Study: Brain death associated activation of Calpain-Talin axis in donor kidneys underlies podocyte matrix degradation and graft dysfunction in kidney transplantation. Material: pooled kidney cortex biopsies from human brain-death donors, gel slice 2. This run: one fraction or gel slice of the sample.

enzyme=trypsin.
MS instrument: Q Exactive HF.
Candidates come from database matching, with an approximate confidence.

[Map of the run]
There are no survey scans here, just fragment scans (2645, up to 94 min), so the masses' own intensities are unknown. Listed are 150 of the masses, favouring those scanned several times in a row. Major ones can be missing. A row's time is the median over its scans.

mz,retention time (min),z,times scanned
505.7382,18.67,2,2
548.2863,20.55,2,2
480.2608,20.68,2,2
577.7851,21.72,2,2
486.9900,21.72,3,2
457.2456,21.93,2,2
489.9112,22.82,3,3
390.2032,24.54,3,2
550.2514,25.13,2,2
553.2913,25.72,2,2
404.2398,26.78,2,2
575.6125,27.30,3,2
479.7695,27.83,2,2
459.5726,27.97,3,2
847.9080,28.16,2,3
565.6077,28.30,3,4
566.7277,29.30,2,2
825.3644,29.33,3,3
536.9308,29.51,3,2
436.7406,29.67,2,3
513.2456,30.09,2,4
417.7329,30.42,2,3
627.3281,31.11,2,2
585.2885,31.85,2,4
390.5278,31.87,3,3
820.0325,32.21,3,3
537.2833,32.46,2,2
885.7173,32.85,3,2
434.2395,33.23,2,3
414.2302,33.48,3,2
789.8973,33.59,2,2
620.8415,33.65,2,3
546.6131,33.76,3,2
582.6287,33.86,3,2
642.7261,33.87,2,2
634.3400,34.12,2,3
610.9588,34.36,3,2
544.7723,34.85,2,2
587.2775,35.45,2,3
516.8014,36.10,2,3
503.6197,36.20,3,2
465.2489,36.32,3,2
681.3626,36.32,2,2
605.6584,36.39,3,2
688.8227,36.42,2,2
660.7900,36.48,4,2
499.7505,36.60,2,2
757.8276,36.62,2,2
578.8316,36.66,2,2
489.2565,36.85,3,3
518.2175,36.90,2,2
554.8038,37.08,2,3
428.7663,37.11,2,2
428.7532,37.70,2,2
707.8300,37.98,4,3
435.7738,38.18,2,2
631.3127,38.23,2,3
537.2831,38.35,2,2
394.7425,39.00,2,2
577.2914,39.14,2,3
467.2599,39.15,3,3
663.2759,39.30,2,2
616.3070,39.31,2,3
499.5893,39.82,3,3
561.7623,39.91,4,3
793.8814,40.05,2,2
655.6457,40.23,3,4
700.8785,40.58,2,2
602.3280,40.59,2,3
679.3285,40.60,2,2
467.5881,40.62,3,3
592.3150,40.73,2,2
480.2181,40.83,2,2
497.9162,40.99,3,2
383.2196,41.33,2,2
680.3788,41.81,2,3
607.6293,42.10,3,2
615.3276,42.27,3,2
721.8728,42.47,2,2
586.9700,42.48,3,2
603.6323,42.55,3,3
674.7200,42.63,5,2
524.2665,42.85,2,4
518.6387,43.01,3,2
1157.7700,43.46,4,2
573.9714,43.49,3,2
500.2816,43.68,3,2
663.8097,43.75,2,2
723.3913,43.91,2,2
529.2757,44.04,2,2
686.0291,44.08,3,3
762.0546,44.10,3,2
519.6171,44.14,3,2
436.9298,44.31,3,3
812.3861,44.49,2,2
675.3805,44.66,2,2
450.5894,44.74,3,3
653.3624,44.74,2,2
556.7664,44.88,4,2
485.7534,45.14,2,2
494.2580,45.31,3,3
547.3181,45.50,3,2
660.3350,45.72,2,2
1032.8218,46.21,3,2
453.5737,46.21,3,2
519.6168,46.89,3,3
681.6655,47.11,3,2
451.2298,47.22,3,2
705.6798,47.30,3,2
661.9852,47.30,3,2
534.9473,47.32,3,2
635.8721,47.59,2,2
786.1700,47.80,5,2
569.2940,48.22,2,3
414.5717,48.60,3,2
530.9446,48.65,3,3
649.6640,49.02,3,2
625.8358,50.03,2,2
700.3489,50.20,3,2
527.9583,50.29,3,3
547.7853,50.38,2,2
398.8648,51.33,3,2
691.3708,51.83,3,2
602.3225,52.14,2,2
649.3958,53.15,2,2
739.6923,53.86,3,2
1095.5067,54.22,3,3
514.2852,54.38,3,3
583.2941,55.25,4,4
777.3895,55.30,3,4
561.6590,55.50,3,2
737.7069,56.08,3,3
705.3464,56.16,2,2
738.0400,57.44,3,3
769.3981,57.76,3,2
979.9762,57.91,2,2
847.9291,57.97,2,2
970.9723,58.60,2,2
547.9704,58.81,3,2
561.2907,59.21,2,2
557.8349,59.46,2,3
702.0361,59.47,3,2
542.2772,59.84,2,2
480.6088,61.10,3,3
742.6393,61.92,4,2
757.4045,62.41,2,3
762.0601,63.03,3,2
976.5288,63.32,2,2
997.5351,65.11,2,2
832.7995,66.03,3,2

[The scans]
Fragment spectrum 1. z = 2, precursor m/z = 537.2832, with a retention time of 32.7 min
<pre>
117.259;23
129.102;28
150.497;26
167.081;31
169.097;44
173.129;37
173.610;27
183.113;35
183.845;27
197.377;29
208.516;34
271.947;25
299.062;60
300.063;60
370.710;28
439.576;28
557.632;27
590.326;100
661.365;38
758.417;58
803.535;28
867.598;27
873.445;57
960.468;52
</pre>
Explained peaks: 661.365: y6; 758.417: y7; 960.468: y9; 129.102: y1-18; 370.710: y7-18^2+
Ranking:
* LDSPSRSPSK | fair, 75%
* LSDPSRSPSK | speculative, 10%
The peaks leave doubt about the order of one residue pair.
Source protein: Phospholipid transfer protein C2CD2L (C2CD2L, O14523), if the peptide is right

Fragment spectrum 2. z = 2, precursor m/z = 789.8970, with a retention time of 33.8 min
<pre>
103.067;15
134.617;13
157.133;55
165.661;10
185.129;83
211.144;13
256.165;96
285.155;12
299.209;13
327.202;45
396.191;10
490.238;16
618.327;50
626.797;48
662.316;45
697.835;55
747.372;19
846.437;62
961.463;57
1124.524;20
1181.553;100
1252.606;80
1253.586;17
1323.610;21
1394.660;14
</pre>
Explained peaks: 490.238: y4; 747.372: y6; 846.437: y7; 1124.524: y9; 1181.553: y10; 1252.606: y11; 626.797: y11^2+; 1323.610: y12; 662.316: y12^2+; 1394.660: y13; 697.835: y13^2+; 185.129: b2; 256.165: b3; 327.202: b4; 618.327: b7; 961.463: b10; 157.133: a2; 299.209: a4
Ranking:
* ALAAAGYDVEKNNSR | firm, 99%
Source protein: Histone H1.4 (H1-4, P10412) (or a close relative)

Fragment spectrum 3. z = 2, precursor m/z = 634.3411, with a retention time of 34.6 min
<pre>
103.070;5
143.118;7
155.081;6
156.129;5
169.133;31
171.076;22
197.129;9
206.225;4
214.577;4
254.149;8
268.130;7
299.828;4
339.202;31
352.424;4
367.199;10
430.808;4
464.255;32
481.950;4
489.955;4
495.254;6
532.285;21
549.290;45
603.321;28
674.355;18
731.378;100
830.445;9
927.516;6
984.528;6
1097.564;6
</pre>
Explained peaks: 603.321: y5; 674.355: y6; 339.202: b3
Ranking:
* QLPPSAATVNNR | good, 90%
Source protein: Spermatogenesis-associated protein 20 (SPATA20, Q8TB22)

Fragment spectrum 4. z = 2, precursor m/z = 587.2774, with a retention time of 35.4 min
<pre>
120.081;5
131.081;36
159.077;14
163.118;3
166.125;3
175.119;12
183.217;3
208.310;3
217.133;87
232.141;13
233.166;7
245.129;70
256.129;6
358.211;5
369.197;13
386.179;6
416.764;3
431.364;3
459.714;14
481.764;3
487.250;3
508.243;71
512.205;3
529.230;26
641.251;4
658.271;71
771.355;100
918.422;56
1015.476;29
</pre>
Explained peaks: 175.119: y1; 232.141: y2; 369.197: y3; 529.230: y4; 658.271: y5; 771.355: y6; 386.179: y6^2+; 918.422: y7; 459.714: y7^2+; 1015.476: y8; 508.243: y8^2+; 159.077: b2; 256.129: b3; 512.205: y4-17; 641.251: y5-17; 131.081: a2; 217.133: internal-PF-28; 245.129: internal-PF; 358.211: internal-PFI; 120.081: imm. F
Ranking:
* SAPFIEC[Carbamidomethyl]HGR | firm, 98%
Source protein: Collagen alpha-1(IV) chain (COL4A1, P02462) (or a close relative)

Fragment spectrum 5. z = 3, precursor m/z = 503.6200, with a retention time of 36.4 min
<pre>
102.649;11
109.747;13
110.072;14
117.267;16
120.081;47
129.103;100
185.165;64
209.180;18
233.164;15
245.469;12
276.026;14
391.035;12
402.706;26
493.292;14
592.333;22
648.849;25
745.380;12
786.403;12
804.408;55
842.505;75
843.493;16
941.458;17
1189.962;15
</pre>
Explained peaks: 592.333: y6; 804.408: y8; 402.706: y8^2+; 941.458: y9; 648.849: y12^2+; 129.103: y1-18; 786.403: y8-18; 185.165: a2; 110.072: imm. H
Ranking:
* VLKQVHPDTGISSK | good, 90%
Source protein: Histone H2B type 3-B (H2BC26, Q8N257) (or a close relative)

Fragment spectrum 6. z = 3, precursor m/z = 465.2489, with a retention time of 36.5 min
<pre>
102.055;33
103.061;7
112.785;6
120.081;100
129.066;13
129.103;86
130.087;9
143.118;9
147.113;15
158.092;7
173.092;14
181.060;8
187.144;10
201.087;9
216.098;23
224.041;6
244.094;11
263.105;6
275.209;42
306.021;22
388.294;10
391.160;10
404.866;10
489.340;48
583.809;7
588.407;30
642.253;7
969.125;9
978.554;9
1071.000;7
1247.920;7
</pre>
Explained peaks: 147.113: y1; 275.209: y2; 388.294: y3; 489.340: y4; 588.407: y5; 978.554: y8; 216.098: b2; 129.103: y1-18; 130.087: y1-17; 173.092: internal-AE-28; 201.087: internal-AE; 244.094: internal-EN; 391.160: internal-NEF; 102.055: imm. E; 120.081: imm. F
Ranking:
* TNAENEFVTIKK | firm, 99%
Source protein: Keratin, type II cytoskeletal 1 (KRT1, P04264) (or a close relative), a common contaminant

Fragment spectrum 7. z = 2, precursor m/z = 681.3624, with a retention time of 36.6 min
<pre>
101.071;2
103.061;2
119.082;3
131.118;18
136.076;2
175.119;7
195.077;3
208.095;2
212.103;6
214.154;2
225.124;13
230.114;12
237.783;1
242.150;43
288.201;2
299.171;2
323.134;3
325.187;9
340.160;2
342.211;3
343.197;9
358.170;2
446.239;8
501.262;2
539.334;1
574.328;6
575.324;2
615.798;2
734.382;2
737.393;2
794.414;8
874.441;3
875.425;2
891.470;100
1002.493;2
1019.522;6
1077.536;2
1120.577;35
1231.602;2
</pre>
Explained peaks: 175.119: y1; 288.201: y2; 574.328: y5; 737.393: y6; 794.414: y7; 891.470: y8; 446.239: y8^2+; 1019.522: y9; 1120.577: y10; 242.150: b2; 343.197: b3; 874.441: y8-17; 1002.493: y9-17; 501.262: y9-18^2+; 1231.602: y11-17; 225.124: b2-17; 325.187: b3-18; 214.154: a2; 212.103: internal-QT-18; 230.114: internal-QT; 340.160: internal-QTQ-18; 358.170: internal-QTQ; 101.071: imm. Q; 136.076: imm. Y
Ranking:
* IQTQPGYANTLR | firm, 99%
Source protein: Solute carrier family 25 member 3 (SLC25A3, Q00325)

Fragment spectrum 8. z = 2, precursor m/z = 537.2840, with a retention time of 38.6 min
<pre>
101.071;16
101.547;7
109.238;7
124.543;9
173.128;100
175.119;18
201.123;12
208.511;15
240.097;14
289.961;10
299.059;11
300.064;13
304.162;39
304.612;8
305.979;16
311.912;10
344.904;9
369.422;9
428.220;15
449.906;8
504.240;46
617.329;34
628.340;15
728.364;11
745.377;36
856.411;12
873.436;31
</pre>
Explained peaks: 175.119: y1; 304.162: y2; 504.240: y4; 617.329: y5; 745.377: y6; 873.436: y7; 201.123: b2; 728.364: y6-17; 856.411: y7-17; 428.220: y7-18^2+; 173.128: a2; 101.071: imm. Q
Ranking:
* SLQQLAEER | firm, 99%
Source protein: Spectrin alpha chain, non-erythrocytic 1 (SPTAN1, Q13813)

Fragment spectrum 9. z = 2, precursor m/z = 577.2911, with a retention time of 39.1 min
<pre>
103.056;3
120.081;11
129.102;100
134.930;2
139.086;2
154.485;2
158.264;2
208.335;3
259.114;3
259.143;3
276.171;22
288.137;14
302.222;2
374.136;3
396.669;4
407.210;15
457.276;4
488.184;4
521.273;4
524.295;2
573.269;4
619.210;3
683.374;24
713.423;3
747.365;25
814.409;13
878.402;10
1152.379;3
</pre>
Explained peaks: 521.273: y4; 747.365: y6; 878.402: y7; 276.171: b2; 407.210: b3; 129.102: y1-18; 457.276: y4-64; 683.374: y6-64; 814.409: y7-64; 259.143: b2-17; 374.136: internal-PEM[Oxidation]; 120.081: imm. F
Ranking:
* FKMPEM[Oxidation]NIK | good, 90%
Source protein: Neuroblast differentiation-associated protein AHNAK (AHNAK, Q09666)

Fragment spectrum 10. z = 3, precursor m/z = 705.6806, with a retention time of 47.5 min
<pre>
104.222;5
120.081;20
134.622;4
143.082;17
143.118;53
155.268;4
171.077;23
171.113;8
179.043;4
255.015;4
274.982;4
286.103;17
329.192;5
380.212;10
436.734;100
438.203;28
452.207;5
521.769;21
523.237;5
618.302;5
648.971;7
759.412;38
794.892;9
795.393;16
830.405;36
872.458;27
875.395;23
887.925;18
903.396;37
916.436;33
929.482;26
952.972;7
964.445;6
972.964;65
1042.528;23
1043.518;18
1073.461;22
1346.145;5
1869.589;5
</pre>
Explained peaks: 329.192: y3; 759.412: y7; 380.212: y7^2+; 872.458: y8; 436.734: y8^2+; 929.482: y9; 1042.528: y10; 521.769: y10^2+; 794.892: y15^2+; 830.405: y16^2+; 887.925: y17^2+; 916.436: y18^2+; 972.964: y19^2+; 171.113: b2; 964.445: y19-17^2+; 143.118: a2; 143.082: internal-P[Oxidation]G-28; 171.077: internal-P[Oxidation]G; 286.103: internal-P[Oxidation]GD; 120.081: imm. F; 795.393: y15^2+ isotope
Ranking:
* GLP[Oxidation]GDAGREGFP[Oxidation]GP[Oxidation]P[Oxidation]GFIGPR | fair, 75%
* something else | speculative, 25%
Source protein: Collagen alpha-2(IV) chain (COL4A2, P08572), if the peptide is right

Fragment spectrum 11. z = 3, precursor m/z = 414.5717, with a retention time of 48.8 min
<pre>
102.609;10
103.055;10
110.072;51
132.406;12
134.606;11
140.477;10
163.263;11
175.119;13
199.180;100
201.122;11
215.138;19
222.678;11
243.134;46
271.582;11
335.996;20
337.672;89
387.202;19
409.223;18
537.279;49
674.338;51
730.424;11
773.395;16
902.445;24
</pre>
Explained peaks: 175.119: y1; 409.223: y3; 537.279: y4; 674.338: y5; 337.672: y5^2+; 773.395: y6; 387.202: y6^2+; 902.445: y7; 199.180: a2; 215.138: internal-LE-28; 243.134: internal-LE; 110.072: imm. H
Ranking:
* LILEVHQFSR | firm, 99%
Source protein: Spectrin beta chain, non-erythrocytic 1 (SPTBN1, Q01082)

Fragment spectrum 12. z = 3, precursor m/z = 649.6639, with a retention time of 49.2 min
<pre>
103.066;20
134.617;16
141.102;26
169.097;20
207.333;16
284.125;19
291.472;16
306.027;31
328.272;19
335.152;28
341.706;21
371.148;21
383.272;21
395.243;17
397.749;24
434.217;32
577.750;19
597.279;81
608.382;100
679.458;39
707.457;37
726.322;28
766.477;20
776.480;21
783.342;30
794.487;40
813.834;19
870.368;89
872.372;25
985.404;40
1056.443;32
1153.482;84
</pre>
Explained peaks: 335.152: y2; 434.217: y3; 597.279: y4; 726.322: y5; 783.342: y6; 870.368: y7; 985.404: y8; 1056.443: y9; 1153.482: y10; 383.272: b3; 608.382: b5; 707.457: b6; 794.487: b7; 397.749: b7^2+; 776.480: b7-18; 679.458: a6; 141.102: internal-PA-28; 169.097: internal-PA; 284.125: internal-PAD
Ranking:
* LRLPQVSPADSGEYVC[Carbamidomethyl]R | firm, 99%
Source protein: Basement membrane-specific heparan sulfate proteoglycan core protein (HSPG2, P98160)

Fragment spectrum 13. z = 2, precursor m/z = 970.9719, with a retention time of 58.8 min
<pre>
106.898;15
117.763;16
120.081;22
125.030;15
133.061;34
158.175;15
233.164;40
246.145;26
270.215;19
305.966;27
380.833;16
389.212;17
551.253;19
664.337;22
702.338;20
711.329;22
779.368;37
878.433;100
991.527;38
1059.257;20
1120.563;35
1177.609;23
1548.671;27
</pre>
Explained peaks: 133.061: y1; 246.145: y2; 551.253: b5; 664.337: b6; 779.368: b7; 878.433: b8; 991.527: b9; 1120.563: b10; 120.081: imm. F
Ranking:
* LGEHNIDVLEGNEQFIN | firm, 99%
Source protein: Trypsin (P00761, Sus scrofa), a common contaminant

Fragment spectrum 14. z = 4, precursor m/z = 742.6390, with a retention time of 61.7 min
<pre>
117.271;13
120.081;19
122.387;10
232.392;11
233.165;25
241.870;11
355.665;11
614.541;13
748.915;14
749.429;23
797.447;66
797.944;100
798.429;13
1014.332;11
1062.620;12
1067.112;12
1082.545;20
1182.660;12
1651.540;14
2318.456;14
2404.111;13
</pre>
Explained peaks: 748.915: y12^2+; 797.447: y13^2+; 1082.545: y18^2+; 798.429: y6-17; 1182.660: y9-17; 233.165: a2; 120.081: imm. F; 797.944: y13^2+ isotope
Ranking:
* IFQASKEPENTEPPTVIRDNINWLR | tentative, 60%
* something else | tentative, 40%
Source protein: Low-density lipoprotein receptor-related protein 2 (LRP2, P98164), if the peptide is right

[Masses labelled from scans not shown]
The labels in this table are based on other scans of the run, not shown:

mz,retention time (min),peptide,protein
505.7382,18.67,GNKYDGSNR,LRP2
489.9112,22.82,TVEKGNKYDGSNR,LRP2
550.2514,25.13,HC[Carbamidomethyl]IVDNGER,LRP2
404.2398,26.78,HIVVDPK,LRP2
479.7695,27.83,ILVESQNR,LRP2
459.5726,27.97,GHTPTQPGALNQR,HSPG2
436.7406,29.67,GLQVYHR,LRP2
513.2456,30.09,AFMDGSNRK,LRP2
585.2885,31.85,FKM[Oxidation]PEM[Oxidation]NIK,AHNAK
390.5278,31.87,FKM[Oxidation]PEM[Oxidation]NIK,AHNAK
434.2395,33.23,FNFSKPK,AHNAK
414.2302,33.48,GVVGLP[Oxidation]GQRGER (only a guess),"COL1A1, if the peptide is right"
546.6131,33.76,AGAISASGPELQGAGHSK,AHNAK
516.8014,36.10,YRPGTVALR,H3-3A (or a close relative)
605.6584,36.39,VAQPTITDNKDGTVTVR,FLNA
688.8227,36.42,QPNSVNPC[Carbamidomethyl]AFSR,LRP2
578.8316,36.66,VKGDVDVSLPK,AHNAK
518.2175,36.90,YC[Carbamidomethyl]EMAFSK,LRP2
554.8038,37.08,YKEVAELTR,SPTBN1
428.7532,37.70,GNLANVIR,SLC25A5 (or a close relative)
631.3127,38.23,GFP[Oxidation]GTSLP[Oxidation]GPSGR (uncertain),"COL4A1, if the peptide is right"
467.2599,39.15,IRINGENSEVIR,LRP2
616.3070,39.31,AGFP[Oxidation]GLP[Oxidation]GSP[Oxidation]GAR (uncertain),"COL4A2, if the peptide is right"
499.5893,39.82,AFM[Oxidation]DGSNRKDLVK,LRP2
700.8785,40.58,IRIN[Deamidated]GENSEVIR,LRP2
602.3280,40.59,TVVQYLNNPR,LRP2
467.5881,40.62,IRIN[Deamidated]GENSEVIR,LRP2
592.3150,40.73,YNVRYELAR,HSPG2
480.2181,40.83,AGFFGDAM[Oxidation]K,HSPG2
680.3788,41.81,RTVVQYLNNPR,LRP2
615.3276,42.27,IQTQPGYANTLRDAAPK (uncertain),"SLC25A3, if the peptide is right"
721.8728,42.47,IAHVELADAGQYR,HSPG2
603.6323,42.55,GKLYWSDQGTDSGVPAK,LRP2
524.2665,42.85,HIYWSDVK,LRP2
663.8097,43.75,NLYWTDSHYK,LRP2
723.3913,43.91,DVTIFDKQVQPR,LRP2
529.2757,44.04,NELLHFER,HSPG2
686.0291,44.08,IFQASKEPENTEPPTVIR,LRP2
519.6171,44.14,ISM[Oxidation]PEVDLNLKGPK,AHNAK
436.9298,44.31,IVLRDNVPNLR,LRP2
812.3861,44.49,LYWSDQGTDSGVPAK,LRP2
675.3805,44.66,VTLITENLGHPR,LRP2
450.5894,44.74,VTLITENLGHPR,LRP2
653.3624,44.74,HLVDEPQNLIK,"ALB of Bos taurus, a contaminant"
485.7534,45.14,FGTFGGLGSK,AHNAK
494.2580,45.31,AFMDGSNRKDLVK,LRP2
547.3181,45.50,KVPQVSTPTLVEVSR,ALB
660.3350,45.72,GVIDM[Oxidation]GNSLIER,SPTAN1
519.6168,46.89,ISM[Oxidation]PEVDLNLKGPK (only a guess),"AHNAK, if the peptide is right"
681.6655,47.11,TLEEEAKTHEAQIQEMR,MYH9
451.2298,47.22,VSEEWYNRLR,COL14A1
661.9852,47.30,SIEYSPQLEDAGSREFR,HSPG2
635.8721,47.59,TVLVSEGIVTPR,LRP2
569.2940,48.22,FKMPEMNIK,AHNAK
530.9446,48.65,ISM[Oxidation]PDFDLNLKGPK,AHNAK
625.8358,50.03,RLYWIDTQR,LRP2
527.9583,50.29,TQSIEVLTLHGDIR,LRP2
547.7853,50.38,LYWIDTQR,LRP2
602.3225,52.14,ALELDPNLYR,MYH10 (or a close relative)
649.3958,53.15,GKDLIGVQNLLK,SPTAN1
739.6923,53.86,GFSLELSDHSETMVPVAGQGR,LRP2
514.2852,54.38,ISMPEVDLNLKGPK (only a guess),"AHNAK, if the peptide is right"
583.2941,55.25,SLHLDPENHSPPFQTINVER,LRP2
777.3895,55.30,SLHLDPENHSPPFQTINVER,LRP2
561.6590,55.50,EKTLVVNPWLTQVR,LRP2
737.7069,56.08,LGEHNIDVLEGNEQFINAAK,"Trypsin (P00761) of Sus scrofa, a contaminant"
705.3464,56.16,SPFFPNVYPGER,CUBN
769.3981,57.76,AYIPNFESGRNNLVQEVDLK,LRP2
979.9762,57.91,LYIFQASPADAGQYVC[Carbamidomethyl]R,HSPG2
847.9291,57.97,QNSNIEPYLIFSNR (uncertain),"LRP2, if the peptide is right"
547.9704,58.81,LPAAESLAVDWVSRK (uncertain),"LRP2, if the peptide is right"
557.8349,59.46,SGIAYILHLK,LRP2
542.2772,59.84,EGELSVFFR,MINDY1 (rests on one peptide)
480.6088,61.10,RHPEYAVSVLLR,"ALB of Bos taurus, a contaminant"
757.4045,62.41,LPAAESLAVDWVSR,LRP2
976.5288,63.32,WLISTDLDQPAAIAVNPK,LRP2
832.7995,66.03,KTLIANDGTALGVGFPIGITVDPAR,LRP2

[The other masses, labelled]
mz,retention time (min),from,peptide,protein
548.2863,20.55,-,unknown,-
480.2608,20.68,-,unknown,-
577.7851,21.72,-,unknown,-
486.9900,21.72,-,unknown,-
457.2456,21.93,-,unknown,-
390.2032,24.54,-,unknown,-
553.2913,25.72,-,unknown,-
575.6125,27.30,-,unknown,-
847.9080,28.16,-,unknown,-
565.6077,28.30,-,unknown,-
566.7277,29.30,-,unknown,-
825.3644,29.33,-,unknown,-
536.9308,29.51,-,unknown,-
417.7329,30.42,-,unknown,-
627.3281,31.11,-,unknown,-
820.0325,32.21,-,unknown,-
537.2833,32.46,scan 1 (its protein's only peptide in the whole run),LDSPSRSPSK (uncertain),"C2CD2L, if the peptide is right (rests on one peptide)"
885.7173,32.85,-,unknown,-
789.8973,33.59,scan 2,ALAAAGYDVEKNNSR,H1-4 (or a close relative)
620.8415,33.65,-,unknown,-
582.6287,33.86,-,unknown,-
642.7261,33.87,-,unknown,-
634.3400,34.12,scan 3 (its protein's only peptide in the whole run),QLPPSAATVNNR,SPATA20 (rests on one peptide)
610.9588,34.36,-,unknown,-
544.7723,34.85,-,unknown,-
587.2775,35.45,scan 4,SAPFIEC[Carbamidomethyl]HGR,COL4A1 (or a close relative)
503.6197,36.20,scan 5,VLKQVHPDTGISSK,H2BC26 (or a close relative)
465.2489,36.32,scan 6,TNAENEFVTIKK,"KRT1 (or a close relative), a contaminant"
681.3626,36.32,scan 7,IQTQPGYANTLR,SLC25A3
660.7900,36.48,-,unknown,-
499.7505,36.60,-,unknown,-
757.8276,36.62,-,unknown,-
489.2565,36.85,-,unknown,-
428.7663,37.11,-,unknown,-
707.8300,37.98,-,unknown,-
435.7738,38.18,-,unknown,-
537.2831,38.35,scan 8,SLQQLAEER,SPTAN1
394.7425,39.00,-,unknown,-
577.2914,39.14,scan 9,FKMPEM[Oxidation]NIK,AHNAK
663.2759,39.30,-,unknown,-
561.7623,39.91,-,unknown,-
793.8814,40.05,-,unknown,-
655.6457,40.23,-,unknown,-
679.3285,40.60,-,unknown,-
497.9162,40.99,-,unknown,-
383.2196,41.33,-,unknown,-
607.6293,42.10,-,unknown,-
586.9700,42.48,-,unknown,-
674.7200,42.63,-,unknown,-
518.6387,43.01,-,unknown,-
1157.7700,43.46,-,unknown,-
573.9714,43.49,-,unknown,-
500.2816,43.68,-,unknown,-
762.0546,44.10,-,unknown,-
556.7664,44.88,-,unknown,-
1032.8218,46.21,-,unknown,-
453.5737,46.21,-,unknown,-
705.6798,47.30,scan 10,GLP[Oxidation]GDAGREGFP[Oxidation]GP[Oxidation]P[Oxidation]GFIGPR (uncertain),"COL4A2, if the peptide is right"
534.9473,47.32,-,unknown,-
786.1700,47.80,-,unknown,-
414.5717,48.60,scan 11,LILEVHQFSR,SPTBN1
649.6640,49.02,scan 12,LRLPQVSPADSGEYVC[Carbamidomethyl]R,HSPG2
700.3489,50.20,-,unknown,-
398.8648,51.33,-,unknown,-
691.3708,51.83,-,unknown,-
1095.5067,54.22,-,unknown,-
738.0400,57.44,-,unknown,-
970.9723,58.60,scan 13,LGEHNIDVLEGNEQFIN,"Trypsin (P00761) of Sus scrofa, a contaminant"
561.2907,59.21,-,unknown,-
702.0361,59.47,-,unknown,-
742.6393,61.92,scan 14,IFQASKEPENTEPPTVIRDNINWLR (uncertain),"LRP2, if the peptide is right"
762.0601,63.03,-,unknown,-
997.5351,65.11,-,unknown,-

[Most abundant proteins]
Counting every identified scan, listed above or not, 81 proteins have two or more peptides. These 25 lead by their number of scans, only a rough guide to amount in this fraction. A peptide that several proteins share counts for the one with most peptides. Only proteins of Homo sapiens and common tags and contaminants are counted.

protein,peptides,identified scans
"Low-density lipoprotein receptor-related protein 2 (LRP2, P98164)",114,204
"Neuroblast differentiation-associated protein AHNAK (AHNAK, Q09666)",93,136
"Basement membrane-specific heparan sulfate proteoglycan core protein (HSPG2, P98160)",62,84
"Myosin-9 (MYH9, P35579)",43,51
"Spectrin beta chain, non-erythrocytic 1 (SPTBN1, Q01082)",45,49
"Cubilin (CUBN, O60494)",42,46
"Collagen alpha-1(XIV) chain (COL14A1, Q05707)",27,35
"Spectrin alpha chain, non-erythrocytic 1 (SPTAN1, Q13813)",21,25
"Laminin subunit alpha-5 (LAMA5, O15230)",23,23
"Plectin (PLEC, Q15149)",23,23
"Keratin, type II cytoskeletal 1 (KRT1, P04264), a common contaminant",16,20
"E3 ubiquitin-protein ligase UBR4 (UBR4, Q5T4S7)",19,19
"Filamin-A (FLNA, P21333)",18,19
"Albumin (ALB, P02769, Bos taurus), a common contaminant",13,18
"Histone H1.4 (H1-4, P10412)",12,17
"NAD(P) transhydrogenase, mitochondrial (NNT, Q13423)",13,15
"Trypsin (P00761, Sus scrofa), a common contaminant",5,15
"Myosin-10 (MYH10, P35580)",12,14
"Collagen alpha-1(XII) chain (COL12A1, Q99715)",13,13
"Keratin, type I cytoskeletal 9 (KRT9, P35527), a common contaminant",9,11
"Albumin (ALB, P02768)",8,11
"Solute carrier family 25 member 3 (SLC25A3, Q00325)",7,11
"Filamin-B (FLNB, O75369)",10,10
"ADP/ATP translocase 2 (SLC25A5, P05141)",9,10
"Collagen alpha-1(I) chain (COL1A1, P02452)",8,10